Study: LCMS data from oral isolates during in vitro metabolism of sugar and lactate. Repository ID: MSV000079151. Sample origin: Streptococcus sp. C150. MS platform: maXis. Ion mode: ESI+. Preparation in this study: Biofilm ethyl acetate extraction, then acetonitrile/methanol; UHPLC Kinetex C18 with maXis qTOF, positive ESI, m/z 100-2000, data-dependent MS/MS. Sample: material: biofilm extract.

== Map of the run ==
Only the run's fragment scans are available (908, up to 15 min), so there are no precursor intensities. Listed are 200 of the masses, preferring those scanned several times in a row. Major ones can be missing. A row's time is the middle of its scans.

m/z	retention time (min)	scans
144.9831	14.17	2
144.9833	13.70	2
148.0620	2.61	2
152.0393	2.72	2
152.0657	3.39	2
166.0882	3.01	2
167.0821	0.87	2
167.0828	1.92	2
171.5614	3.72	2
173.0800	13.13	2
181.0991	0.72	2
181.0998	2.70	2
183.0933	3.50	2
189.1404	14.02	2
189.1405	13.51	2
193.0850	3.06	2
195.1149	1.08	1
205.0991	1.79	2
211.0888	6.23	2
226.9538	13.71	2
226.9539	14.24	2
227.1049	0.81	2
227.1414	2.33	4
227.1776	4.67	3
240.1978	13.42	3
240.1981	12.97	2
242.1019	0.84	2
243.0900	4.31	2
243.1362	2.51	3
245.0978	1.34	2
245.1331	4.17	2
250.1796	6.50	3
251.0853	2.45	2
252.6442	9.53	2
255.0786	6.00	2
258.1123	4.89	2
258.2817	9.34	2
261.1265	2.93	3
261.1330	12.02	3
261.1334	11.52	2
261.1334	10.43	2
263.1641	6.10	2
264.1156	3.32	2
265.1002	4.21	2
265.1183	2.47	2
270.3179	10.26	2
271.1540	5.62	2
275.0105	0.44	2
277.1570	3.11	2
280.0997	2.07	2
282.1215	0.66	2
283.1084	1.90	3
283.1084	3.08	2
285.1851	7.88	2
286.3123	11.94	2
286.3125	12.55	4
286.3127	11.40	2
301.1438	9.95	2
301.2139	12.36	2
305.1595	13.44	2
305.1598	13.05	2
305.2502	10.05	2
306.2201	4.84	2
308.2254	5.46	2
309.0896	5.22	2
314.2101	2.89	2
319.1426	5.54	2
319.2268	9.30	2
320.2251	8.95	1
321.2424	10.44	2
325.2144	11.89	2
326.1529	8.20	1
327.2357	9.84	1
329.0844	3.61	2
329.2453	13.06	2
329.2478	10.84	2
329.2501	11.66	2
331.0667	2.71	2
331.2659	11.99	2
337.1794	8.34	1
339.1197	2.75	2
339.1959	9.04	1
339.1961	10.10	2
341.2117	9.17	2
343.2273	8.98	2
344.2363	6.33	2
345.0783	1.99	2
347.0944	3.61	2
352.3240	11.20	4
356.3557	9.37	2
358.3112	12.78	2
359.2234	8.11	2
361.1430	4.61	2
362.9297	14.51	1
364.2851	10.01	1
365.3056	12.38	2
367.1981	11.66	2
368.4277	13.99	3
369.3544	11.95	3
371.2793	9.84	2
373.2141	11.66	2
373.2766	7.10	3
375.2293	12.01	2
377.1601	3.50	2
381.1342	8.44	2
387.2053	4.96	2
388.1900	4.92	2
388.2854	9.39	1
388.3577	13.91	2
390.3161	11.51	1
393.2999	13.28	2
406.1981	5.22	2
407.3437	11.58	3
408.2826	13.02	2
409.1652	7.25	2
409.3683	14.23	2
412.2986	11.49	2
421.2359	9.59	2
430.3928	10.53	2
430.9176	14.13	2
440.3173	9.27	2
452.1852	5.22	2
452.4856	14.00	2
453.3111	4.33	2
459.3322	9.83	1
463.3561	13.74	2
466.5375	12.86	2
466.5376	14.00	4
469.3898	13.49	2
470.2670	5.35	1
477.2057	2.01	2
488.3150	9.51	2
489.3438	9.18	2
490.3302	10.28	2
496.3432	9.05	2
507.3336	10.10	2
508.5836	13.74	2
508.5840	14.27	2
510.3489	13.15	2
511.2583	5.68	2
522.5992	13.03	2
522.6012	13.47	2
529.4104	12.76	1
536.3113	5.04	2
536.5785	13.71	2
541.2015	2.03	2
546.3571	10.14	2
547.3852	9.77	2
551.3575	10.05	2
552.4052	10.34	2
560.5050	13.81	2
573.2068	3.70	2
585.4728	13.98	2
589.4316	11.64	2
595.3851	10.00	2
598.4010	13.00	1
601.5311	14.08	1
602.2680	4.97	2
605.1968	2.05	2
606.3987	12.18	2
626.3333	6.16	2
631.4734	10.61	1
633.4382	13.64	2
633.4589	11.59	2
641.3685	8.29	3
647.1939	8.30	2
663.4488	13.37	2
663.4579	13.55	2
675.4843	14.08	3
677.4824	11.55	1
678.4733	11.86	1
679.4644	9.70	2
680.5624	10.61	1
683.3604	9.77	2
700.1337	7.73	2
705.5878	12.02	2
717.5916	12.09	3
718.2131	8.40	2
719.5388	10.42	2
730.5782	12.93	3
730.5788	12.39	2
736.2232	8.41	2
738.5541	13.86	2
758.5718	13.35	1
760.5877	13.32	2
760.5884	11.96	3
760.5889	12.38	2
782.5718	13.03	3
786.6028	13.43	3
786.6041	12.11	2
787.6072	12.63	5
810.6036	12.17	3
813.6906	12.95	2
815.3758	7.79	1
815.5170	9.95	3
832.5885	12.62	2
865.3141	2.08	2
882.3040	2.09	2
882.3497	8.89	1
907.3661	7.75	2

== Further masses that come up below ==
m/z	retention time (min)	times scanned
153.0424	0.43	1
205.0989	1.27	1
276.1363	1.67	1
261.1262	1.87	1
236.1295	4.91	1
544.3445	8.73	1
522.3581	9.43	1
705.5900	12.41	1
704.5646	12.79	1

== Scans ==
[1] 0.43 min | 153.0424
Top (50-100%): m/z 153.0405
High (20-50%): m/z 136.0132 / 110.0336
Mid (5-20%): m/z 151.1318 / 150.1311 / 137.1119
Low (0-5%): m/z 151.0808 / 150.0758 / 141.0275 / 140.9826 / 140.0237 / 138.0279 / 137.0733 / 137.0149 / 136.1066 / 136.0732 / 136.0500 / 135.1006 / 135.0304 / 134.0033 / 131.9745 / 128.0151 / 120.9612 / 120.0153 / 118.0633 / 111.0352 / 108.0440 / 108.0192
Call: [M+H]+ of C5H4N4O2; best candidate, uncertain: Oxypurinol, O=c1nc2[nH][nH]cc-2c(=O)[nH]1. Confidence 0.57.
Ranked candidates for C5H4N4O2 [M+H]+:
- Oxypurinol, O=c1nc2[nH][nH]cc-2c(=O)[nH]1 (57%)
- not listed (43%)
Peak formulas, by exact mass:
- m/z 108.0192 C4H2N3O+ (CH3NO lost)
- m/z 110.0336 C4H4N3O+ (HNCO lost)
- m/z 135.0304 C5H3N4O+ (H2O lost)
- m/z 153.0405 C5H5N4O2+ precursor

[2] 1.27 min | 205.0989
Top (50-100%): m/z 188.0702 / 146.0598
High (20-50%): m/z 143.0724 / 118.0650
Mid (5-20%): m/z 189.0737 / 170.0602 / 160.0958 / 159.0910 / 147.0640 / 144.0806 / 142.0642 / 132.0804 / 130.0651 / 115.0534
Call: [M+H]+ of Tryptophan (C11H12N2O2); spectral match. NC(Cc1c[nH]c2ccccc12)C(=O)O. Belongs to Organoheterocyclic compounds / Indoles and derivatives.
Peak formulas, by exact mass:
- m/z 115.0534 C9H7+ (C2H6N2O2 lost)
- m/z 118.0650 C8H8N+ from *c1c[nH]c2ccccc12
- m/z 130.0651 C9H8N+ indolylmethyl (quinolinium)
- m/z 132.0804 C9H10N+ from *Cc1c[nH]c2ccccc12
- m/z 142.0642 C10H8N+ (CH5NO2 lost)
- m/z 144.0806 C10H10N+ (CH3NO2 lost)
- m/z 146.0598 C9H8NO+ (C2H5NO lost)
- m/z 159.0910 C10H11N2+ tryptophan immonium
- m/z 170.0602 C11H8NO+ (H2O + NH3 lost)
- m/z 188.0702 C11H10NO2+ (NH3 lost)

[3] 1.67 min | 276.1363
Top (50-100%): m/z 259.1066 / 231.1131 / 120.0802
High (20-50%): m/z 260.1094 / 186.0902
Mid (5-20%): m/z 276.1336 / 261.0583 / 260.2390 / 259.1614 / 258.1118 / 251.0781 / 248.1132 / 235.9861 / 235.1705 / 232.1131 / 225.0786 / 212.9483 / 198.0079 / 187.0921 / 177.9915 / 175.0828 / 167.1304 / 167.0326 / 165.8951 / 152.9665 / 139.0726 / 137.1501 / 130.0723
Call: Tentatively Cyclo(S-Phe-S-Gln), NC(=O)CCC1NC(=O)C(Cc2ccccc2)NC1=O or a related isomer (C14H17N3O3, [M+H]+). Confidence 0.59. Class: Carboxylic acids and derivatives. This scan alone may not settle the call.
Peak formulas, by exact mass:
- m/z 120.0802 C8H10N+
- m/z 186.0902 C12H12NO+ (C2H6N2O2 lost)
- m/z 231.1131 C13H15N2O2+ (CH3NO lost)
- m/z 259.1066 C14H15N2O3+ (NH3 lost)
- m/z 276.1336 C14H18N3O3+ precursor

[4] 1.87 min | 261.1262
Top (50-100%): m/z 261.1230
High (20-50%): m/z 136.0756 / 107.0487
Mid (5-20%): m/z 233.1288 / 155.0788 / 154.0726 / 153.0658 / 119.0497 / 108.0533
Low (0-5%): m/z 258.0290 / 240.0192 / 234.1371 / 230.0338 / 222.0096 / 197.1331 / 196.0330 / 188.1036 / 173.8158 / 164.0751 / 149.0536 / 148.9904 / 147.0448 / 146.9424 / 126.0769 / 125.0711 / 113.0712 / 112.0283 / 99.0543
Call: Tentatively cyclo(tyrosyl-prolyl), O=C1NC(Cc2ccc(O)cc2)C(=O)N2CCCC12 or a related isomer (C14H16N2O3, [M+H]+). Confidence 0.61. Class: Carboxylic acids and derivatives.
Peak formulas, by exact mass:
- m/z 99.0543 C4H7N2O+
- m/z 107.0487 C7H7O+
- m/z 113.0712 C5H9N2O+
- m/z 119.0497 C8H7O+
- m/z 125.0711 C6H9N2O+
- m/z 136.0756 C8H10NO+
- m/z 147.0448 C9H7O2+
- m/z 153.0658 C7H9N2O2+
- m/z 233.1288 C13H17N2O2+ (CO lost)
- m/z 261.1230 C14H17N2O3+ precursor

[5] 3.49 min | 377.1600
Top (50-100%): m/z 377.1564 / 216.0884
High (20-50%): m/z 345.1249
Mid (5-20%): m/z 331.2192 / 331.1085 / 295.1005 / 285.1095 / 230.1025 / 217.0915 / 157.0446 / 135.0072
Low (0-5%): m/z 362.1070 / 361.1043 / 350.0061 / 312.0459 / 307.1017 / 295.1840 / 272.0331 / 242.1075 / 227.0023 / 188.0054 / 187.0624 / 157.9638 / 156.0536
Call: [M+H]+ of C16H20N6O5; best candidate, uncertain: COC(=O)NC(CCc1c(C)nc2n(C)c3nc[nH]c3c(=O)n12)C(=O)OC. Confidence 0.68.
Ranked candidates for C16H20N6O5 [M+H]+:
- COC(=O)NC(CCc1c(C)nc2n(C)c3nc[nH]c3c(=O)n12)C(=O)OC (68%)
- not listed (32%)
Peak formulas, by exact mass:
- m/z 156.0536 C9H6N3+
- m/z 285.1095 C13H13N6O2+ (C3H8O3 lost)
- m/z 295.1005 C12H15N4O5+ (C4H6N2 lost)
- m/z 307.1017 C13H15N4O5+ (C3H6N2 lost)
- m/z 377.1564 C16H21N6O5+ precursor

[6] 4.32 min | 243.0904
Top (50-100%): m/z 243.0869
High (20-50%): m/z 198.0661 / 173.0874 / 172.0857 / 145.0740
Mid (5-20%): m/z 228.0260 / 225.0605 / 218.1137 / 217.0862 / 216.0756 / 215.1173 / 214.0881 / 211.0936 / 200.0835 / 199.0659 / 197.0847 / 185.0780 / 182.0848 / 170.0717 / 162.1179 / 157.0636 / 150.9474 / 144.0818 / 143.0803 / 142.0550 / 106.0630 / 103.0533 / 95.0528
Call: [M+H]+ of C12H10N4O2; best candidate, uncertain: lumichrome, Cc1cc2nc3[nH]c(=O)[nH]c(=O)c3nc2cc1C.

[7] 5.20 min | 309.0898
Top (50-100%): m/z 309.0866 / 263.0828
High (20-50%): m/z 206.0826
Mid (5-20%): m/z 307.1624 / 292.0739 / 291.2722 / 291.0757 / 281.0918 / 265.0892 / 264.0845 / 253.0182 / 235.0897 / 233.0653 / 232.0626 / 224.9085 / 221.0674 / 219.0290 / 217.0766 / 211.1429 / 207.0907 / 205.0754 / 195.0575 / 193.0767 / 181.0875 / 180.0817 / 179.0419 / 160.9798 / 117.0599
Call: Likely Flazin, O=C(O)c1cc2c([nH]c3ccccc32)c(-c2ccc(CO)o2)n1 (C17H12N2O4, [M+H]+). Confidence 0.78. Class: Harmala alkaloids.
Ranked candidates for C17H12N2O4 [M+H]+:
- Flazin, O=C(O)c1cc2c([nH]c3ccccc32)c(-c2ccc(CO)o2)n1 (78%)
- not listed (22%)
Peak formulas, by exact mass:
- m/z 180.0817 C13H10N+
- m/z 193.0767 C13H9N2+
- m/z 205.0754 C14H9N2+
- m/z 207.0907 C14H11N2+
- m/z 217.0766 C15H9N2+ (C2H4O4 lost)
- m/z 263.0828 C16H11N2O2+ (CH2O2 lost)
- m/z 281.0918 C16H13N2O3+ (CO lost)
- m/z 291.0757 C17H11N2O3+ (H2O lost)
- m/z 309.0866 C17H13N2O4+ precursor

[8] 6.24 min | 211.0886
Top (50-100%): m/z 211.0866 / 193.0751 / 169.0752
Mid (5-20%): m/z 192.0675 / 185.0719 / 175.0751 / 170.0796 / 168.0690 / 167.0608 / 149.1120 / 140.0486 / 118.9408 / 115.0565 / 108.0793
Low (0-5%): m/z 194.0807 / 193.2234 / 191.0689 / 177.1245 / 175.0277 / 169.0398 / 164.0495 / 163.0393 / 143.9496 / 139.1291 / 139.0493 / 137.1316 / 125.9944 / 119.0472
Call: Likely 1-acetyl beta carboline, CC(=O)c1nccc2c1[nH]c1ccccc12 (C13H10N2O, [M+H]+). Confidence 0.89. Class: Harmala alkaloids.
Ranked candidates for C13H10N2O [M+H]+:
- 1-acetyl beta carboline, CC(=O)c1nccc2c1[nH]c1ccccc12 (89%)
- not listed (11%)
Peak formulas, by exact mass:
- m/z 119.0472 C8H7O+ (C5H4N2 lost)
- m/z 140.0486 C10H6N+ (C3H5NO lost)
- m/z 167.0608 C11H7N2+ (C2H4O lost)
- m/z 169.0752 C11H9N2+ (C2H2O lost)
- m/z 185.0719 C11H9N2O+ (C2H2 lost)
- m/z 193.0751 C13H9N2+ (H2O lost)
- m/z 211.0866 C13H11N2O+ precursor

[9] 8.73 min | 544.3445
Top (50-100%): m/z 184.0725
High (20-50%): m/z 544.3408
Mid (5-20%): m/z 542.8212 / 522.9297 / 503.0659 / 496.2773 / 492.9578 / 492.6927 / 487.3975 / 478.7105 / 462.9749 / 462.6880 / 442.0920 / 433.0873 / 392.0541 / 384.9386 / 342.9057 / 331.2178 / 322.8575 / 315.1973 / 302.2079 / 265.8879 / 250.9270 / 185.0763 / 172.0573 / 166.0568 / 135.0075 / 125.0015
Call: Tentatively the lipid LPC 20:4 (C28H50NO7P, [M+H]+). Confidence 0.58.
Peak formulas, by exact mass:
- m/z 184.0725 C5H15NO4P+
- m/z 496.2773 C26H43NO6P+
- m/z 544.3408 C28H51NO7P+ precursor

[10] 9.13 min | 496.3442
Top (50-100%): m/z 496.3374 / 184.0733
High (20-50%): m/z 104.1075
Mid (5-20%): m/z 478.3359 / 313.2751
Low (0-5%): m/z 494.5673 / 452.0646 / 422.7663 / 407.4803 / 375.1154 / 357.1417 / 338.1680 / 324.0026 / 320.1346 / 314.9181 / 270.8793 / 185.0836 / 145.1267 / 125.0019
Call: LPC 16:0, C24H50NO7P, [M+H]+; lysophosphatidylcholine by its class-specific fragments.
Peak formulas, by exact mass:
- m/z 104.1075 C5H14NO+
- m/z 313.2751 C19H37O3+
- m/z 338.1680 C14H29NO6P+
- m/z 496.3374 C24H51NO7P+ precursor

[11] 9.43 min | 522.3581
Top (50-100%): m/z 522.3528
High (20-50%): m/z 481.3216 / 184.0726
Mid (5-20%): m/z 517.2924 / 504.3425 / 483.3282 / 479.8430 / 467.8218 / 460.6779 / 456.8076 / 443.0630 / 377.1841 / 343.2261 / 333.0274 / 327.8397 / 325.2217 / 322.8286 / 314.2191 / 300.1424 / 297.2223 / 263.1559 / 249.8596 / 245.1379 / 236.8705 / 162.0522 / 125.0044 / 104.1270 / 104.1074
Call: Level 3: LPC 18:1 | C26H52NO7P | [M+H]+. The chain is known only by its carbons and double bonds.
Peak formulas, by exact mass:
- m/z 104.1074 C5H14NO+
- m/z 184.0726 C5H15NO4P+
- m/z 504.3425 C26H51NO6P+ (H2O lost)
- m/z 522.3528 C26H53NO7P+ precursor

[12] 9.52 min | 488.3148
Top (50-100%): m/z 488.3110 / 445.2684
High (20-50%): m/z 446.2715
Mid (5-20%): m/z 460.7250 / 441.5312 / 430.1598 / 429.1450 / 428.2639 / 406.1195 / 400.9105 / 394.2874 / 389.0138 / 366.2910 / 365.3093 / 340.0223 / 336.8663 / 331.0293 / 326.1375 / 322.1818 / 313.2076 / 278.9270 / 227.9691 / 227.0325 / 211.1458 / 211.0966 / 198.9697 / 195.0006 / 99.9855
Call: Tentatively the lipid LPE O-18:1 (C23H48NO6P, [M+Na]+).

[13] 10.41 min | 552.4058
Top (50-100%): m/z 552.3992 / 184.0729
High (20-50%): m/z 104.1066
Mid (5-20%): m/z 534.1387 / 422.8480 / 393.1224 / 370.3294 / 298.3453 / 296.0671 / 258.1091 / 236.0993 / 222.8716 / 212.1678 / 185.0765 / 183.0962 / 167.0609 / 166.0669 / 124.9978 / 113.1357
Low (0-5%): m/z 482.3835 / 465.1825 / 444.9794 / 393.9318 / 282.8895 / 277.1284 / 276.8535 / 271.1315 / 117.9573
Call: Lipid: LPC 20:0 (C28H58NO7P, [M+H]+).
Peak formulas, by exact mass:
- m/z 104.1066 C5H14NO+
- m/z 124.9978 C2H6O4P+
- m/z 184.0729 C5H15NO4P+
- m/z 298.3453 C20H44N+
- m/z 370.3294 C22H44NO3+
- m/z 552.3992 C28H59NO7P+ precursor

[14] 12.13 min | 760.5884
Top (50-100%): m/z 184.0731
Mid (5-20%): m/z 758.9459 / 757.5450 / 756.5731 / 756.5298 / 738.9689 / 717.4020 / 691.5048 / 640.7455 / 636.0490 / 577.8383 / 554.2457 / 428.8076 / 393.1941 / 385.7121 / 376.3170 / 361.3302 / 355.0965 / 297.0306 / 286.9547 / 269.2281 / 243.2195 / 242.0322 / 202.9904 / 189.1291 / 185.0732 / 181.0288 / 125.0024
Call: [M+H]+ of PC 34:1, C42H82NO8P (rule-based lipid annotation). Only the total of carbons and double bonds is known.
Peak formulas, by exact mass:
- m/z 189.1291 C13H17O+
- m/z 269.2281 C20H29+
- m/z 361.3302 C21H45O4+

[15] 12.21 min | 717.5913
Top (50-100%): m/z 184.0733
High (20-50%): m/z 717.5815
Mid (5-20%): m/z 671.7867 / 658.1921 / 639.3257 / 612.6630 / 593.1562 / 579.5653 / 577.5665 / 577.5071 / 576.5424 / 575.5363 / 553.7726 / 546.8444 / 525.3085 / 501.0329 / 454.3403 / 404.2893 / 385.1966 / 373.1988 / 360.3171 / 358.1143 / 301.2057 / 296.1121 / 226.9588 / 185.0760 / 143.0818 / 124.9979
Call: Lipid: SM 35:1;O2 (C40H81N2O6P, [M+H]+).
Peak formulas, by exact mass:
- m/z 143.0818 C6H11N2O2+
- m/z 404.2893 C21H43NO4P+
- m/z 577.5665 C37H73N2O2+
- m/z 717.5815 C40H82N2O6P+ precursor

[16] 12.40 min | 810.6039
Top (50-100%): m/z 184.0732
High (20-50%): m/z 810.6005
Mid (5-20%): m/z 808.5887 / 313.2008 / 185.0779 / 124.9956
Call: Lipid: PC 38:4 (C46H84NO8P, [M+H]+). Sum composition; the individual chains are not resolved.
Peak formulas, by exact mass:
- m/z 313.2008 C17H29O5+
- m/z 810.6005 C46H85NO8P+ precursor

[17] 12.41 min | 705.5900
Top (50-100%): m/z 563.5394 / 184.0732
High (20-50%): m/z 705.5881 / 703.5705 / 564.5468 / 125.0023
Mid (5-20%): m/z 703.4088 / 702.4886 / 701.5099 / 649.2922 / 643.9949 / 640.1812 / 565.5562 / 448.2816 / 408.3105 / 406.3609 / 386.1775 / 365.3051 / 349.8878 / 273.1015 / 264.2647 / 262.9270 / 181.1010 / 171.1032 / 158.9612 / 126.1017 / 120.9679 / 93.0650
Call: sphingomyelin; SM 34:0;O2; C39H81N2O6P; [M+H]+. Only the total of carbons and double bonds is known.
Peak formulas, by exact mass:
- m/z 93.0650 C2H9N2O2+
- m/z 120.9679 C2H2O4P+
- m/z 181.1010 C14H13+
- m/z 705.5881 C39H82N2O6P+ precursor

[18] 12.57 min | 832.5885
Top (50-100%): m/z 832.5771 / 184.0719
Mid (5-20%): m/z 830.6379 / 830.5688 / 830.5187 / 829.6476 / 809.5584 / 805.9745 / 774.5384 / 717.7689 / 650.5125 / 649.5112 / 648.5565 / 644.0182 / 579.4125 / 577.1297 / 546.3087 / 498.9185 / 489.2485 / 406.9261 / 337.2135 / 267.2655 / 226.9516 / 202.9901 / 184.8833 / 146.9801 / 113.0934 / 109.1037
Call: Tentatively the lipid PC 40:7 (C48H82NO8P, [M+H]+).

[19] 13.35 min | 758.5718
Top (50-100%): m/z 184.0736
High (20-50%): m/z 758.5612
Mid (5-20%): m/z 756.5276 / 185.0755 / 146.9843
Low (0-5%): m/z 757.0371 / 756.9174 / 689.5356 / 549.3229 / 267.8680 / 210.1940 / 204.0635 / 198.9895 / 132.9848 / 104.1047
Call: Lipid PC 34:2 (C42H80NO8P, [M+H]+); chains and positions are not fixed. Confidence 0.97.
Peak formulas, by exact mass:
- m/z 146.9843 C4H4O4P+
- m/z 758.5612 C42H81NO8P+ precursor

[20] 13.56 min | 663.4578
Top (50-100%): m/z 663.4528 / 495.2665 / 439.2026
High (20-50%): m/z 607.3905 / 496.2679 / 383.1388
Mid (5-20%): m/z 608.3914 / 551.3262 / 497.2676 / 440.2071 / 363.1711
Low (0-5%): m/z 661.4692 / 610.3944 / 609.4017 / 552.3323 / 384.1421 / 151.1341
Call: [M+H]+ of C42H63O4P. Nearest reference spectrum Tris(2,4-di-tert-butylphenyl)phosphate, CC(C)(C)c1ccc(OP(=O)(Oc2ccc(C(C)(C)C)cc2C(C)(C)C)Oc2ccc(C(C)(C)C)cc2C(C)(C)C)c(C(C)(C)C)c1; the fit is partial, so an isomer is as likely.
Peak formulas, by exact mass:
- m/z 383.1388 C22H24O4P+
- m/z 439.2026 C26H32O4P+
- m/z 495.2665 C30H40O4P+
- m/z 551.3262 C34H48O4P+
- m/z 607.3905 C38H56O4P+ (C4H8 lost)
- m/z 609.4017 C38H58O4P+ (C4H6 lost)
- m/z 663.4528 C42H64O4P+ precursor

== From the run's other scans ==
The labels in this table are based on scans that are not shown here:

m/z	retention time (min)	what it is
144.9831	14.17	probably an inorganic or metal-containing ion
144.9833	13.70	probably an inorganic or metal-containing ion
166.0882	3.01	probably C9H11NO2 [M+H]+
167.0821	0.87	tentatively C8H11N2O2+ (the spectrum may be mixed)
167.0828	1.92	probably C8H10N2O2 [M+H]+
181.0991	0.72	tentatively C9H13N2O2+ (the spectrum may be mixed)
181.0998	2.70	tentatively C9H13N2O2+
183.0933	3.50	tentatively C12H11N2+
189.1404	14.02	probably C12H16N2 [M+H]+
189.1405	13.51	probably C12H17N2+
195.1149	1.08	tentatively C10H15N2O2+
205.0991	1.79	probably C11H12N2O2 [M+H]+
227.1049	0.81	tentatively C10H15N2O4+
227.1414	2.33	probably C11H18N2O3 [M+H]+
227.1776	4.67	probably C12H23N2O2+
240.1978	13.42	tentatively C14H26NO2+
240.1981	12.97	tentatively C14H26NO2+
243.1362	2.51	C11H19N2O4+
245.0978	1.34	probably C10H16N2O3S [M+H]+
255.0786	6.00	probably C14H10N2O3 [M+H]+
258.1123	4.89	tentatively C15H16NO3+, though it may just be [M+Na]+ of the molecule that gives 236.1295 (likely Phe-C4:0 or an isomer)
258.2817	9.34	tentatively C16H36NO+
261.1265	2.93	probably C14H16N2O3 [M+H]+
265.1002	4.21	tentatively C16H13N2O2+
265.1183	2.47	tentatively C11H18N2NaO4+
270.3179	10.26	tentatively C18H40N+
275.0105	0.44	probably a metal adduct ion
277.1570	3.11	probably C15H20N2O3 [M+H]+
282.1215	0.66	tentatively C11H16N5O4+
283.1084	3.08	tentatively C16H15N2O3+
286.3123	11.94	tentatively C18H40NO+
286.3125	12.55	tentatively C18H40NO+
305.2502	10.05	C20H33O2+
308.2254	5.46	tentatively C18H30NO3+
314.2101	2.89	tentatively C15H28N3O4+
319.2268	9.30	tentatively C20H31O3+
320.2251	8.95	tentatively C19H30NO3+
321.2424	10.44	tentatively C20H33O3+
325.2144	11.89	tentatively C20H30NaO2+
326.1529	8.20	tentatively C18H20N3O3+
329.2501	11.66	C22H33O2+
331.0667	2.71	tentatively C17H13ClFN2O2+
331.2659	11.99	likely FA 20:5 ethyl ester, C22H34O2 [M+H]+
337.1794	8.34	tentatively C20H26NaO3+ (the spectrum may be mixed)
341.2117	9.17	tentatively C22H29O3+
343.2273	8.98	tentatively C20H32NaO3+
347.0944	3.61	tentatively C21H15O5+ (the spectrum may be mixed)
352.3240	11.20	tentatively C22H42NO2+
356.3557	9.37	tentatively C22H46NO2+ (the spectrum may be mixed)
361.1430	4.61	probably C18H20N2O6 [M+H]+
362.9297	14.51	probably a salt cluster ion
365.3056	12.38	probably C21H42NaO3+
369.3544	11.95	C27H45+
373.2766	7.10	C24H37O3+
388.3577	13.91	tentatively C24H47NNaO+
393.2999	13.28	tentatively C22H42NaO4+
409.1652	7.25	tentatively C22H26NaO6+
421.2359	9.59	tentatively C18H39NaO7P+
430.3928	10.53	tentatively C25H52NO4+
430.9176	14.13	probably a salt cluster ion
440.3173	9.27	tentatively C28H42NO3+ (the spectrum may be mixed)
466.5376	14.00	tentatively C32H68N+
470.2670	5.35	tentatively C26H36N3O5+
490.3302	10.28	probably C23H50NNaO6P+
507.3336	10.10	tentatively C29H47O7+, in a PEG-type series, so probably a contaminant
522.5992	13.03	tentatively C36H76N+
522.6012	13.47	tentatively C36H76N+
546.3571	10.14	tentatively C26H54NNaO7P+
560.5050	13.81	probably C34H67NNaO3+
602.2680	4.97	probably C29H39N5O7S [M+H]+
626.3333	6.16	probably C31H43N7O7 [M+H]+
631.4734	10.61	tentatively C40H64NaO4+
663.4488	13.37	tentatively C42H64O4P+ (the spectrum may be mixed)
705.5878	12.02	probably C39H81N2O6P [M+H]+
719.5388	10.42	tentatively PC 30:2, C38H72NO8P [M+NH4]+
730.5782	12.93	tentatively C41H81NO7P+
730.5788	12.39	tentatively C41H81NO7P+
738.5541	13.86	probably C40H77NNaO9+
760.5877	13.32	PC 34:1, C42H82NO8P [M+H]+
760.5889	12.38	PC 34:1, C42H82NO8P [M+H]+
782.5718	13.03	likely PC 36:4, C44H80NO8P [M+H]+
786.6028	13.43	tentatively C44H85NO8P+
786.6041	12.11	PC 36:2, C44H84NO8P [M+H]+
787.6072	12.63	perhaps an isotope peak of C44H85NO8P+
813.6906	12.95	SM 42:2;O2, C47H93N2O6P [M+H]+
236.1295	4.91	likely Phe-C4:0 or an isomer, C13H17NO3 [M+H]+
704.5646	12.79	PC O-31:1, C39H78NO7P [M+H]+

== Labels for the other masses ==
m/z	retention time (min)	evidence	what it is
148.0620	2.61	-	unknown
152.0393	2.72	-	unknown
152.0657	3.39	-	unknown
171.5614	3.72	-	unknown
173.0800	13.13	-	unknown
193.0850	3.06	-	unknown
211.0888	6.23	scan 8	likely 1-acetyl beta carboline, C13H10N2O [M+H]+
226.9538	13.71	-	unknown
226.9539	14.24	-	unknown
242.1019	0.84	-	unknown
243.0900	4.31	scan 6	tentatively lumichrome, C12H10N4O2 [M+H]+
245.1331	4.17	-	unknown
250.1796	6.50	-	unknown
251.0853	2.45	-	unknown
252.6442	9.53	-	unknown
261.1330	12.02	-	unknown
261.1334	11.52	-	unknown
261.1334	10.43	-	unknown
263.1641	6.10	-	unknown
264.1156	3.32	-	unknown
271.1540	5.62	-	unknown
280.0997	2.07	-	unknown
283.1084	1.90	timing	probably [M+Na]+ of the molecule that gives 261.1262 (tentatively cyclo(tyrosyl-prolyl) or an isomer)
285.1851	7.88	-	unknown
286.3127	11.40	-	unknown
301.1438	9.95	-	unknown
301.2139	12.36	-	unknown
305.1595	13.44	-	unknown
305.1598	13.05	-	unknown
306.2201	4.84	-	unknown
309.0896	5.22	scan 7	likely Flazin, C17H12N2O4 [M+H]+
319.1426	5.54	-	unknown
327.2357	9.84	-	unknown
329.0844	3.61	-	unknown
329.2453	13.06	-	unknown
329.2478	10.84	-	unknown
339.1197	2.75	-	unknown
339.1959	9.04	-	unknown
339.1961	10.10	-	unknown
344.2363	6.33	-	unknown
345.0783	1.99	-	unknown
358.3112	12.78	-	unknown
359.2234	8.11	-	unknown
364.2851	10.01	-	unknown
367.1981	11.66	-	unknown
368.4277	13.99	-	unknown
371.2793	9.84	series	likely a PEG-type polymer or detergent, one of a series 44.026 Da apart in neutral mass
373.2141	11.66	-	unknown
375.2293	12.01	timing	probably [M+2Na-H]+ of the molecule that gives 331.2659 (likely FA 20:5 ethyl ester)
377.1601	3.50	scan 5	tentatively COC(=O)NC(CCc1c(C)nc2n(C)c3nc[nH]c3c(=O)n12)C(=O)OC, C16H20N6O5 [M+H]+
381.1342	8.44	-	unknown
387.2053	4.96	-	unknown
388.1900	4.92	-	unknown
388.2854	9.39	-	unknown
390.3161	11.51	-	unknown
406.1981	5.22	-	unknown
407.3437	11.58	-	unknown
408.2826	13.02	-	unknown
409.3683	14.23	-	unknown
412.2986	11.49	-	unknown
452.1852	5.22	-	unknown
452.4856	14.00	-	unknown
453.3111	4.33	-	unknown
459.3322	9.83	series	likely a PEG-type polymer or detergent, one of a series 44.026 Da apart in neutral mass
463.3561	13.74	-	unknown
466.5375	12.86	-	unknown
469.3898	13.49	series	likely a PEG-type polymer or detergent, one of a series 44.026 Da apart in neutral mass
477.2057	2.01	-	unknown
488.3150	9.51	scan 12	tentatively LPE O-18:1, C23H48NO6P [M+Na]+
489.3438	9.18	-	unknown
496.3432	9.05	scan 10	LPC 16:0, C24H50NO7P [M+H]+
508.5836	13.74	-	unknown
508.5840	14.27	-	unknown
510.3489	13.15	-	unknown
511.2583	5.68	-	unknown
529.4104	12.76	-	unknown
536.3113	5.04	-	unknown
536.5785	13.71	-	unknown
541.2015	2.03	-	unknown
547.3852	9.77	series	likely a PEG-type polymer or detergent, one of a series 44.026 Da apart in neutral mass
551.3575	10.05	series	likely a PEG-type polymer or detergent, one of a series 44.026 Da apart in neutral mass
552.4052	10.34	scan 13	LPC 20:0, C28H58NO7P [M+H]+
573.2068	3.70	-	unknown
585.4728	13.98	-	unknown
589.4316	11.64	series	likely a PEG-type polymer or detergent, one of a series 44.026 Da apart in neutral mass
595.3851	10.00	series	likely a PEG-type polymer or detergent, one of a series 44.026 Da apart in neutral mass
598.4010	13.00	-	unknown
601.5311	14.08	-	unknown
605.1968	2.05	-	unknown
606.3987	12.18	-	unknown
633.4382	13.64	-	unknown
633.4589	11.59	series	likely a PEG-type polymer or detergent, one of a series 44.026 Da apart in neutral mass
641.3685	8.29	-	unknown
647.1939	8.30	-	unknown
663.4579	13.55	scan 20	tentatively Tris(2,4-di-tert-butylphenyl)phosphate or an isomer, C42H63O4P [M+H]+, usually a lab contaminant
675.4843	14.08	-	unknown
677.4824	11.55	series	likely a PEG-type polymer or detergent, one of a series 44.026 Da apart in neutral mass
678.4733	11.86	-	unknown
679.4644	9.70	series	likely a PEG-type polymer or detergent, one of a series 44.026 Da apart in neutral mass
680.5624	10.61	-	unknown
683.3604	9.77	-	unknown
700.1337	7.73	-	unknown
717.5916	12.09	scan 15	SM 35:1;O2, C40H81N2O6P [M+H]+
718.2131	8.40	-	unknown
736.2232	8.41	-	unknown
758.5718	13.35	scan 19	PC 34:2, C42H80NO8P [M+H]+
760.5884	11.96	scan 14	PC 34:1, C42H82NO8P [M+H]+
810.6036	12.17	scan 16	PC 38:4, C46H84NO8P [M+H]+
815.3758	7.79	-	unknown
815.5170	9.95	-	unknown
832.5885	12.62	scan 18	tentatively PC 40:7, C48H82NO8P [M+H]+
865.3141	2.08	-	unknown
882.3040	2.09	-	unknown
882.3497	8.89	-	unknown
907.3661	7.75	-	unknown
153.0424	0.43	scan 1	tentatively Oxypurinol, C5H4N4O2 [M+H]+
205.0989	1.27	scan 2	putatively Tryptophan, C11H12N2O2 [M+H]+
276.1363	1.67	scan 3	tentatively Cyclo(S-Phe-S-Gln) or an isomer, C14H17N3O3 [M+H]+
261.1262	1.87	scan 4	tentatively cyclo(tyrosyl-prolyl) or an isomer, C14H16N2O3 [M+H]+
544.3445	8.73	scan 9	tentatively LPC 20:4, C28H50NO7P [M+H]+
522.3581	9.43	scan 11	LPC 18:1, C26H52NO7P [M+H]+
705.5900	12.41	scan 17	SM 34:0;O2, C39H81N2O6P [M+H]+

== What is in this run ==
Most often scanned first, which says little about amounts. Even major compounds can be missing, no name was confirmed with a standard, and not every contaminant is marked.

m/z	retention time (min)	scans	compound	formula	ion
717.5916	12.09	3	SM 35:1;O2	C40H81N2O6P	[M+H]+
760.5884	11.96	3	PC 34:1	C42H82NO8P	[M+H]+
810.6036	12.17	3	PC 38:4	C46H84NO8P	[M+H]+
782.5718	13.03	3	likely PC 36:4	C44H80NO8P	[M+H]+
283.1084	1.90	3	tentatively cyclo(tyrosyl-prolyl) or an isomer	C14H16N2O3	probably [M+Na]+
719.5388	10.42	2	tentatively PC 30:2	C38H72NO8P	[M+NH4]+
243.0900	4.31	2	tentatively lumichrome	C12H10N4O2	[M+H]+
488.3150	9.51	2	tentatively LPE O-18:1	C23H48NO6P	[M+Na]+
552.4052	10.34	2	LPC 20:0	C28H58NO7P	[M+H]+
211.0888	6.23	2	likely 1-acetyl beta carboline	C13H10N2O	[M+H]+
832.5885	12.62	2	tentatively PC 40:7	C48H82NO8P	[M+H]+
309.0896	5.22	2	likely Flazin	C17H12N2O4	[M+H]+
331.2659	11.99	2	likely FA 20:5 ethyl ester	C22H34O2	[M+H]+
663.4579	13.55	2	tentatively Tris(2,4-di-tert-butylphenyl)phosphate or an isomer, usually a lab contaminant	C42H63O4P	[M+H]+
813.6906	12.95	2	SM 42:2;O2	C47H93N2O6P	[M+H]+
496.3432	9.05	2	LPC 16:0	C24H50NO7P	[M+H]+
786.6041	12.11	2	PC 36:2	C44H84NO8P	[M+H]+
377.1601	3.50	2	tentatively COC(=O)NC(CCc1c(C)nc2n(C)c3nc[nH]c3c(=O)n12)C(=O)OC	C16H20N6O5	[M+H]+
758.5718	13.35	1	PC 34:2	C42H80NO8P	[M+H]+
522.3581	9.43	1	LPC 18:1	C26H52NO7P	[M+H]+
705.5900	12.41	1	SM 34:0;O2	C39H81N2O6P	[M+H]+
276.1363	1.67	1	tentatively Cyclo(S-Phe-S-Gln) or an isomer	C14H17N3O3	[M+H]+
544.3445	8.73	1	tentatively LPC 20:4	C28H50NO7P	[M+H]+
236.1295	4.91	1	likely Phe-C4:0 or an isomer	C13H17NO3	[M+H]+
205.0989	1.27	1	putatively Tryptophan	C11H12N2O2	[M+H]+
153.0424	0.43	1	tentatively Oxypurinol	C5H4N4O2	[M+H]+
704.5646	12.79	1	PC O-31:1	C39H78NO7P	[M+H]+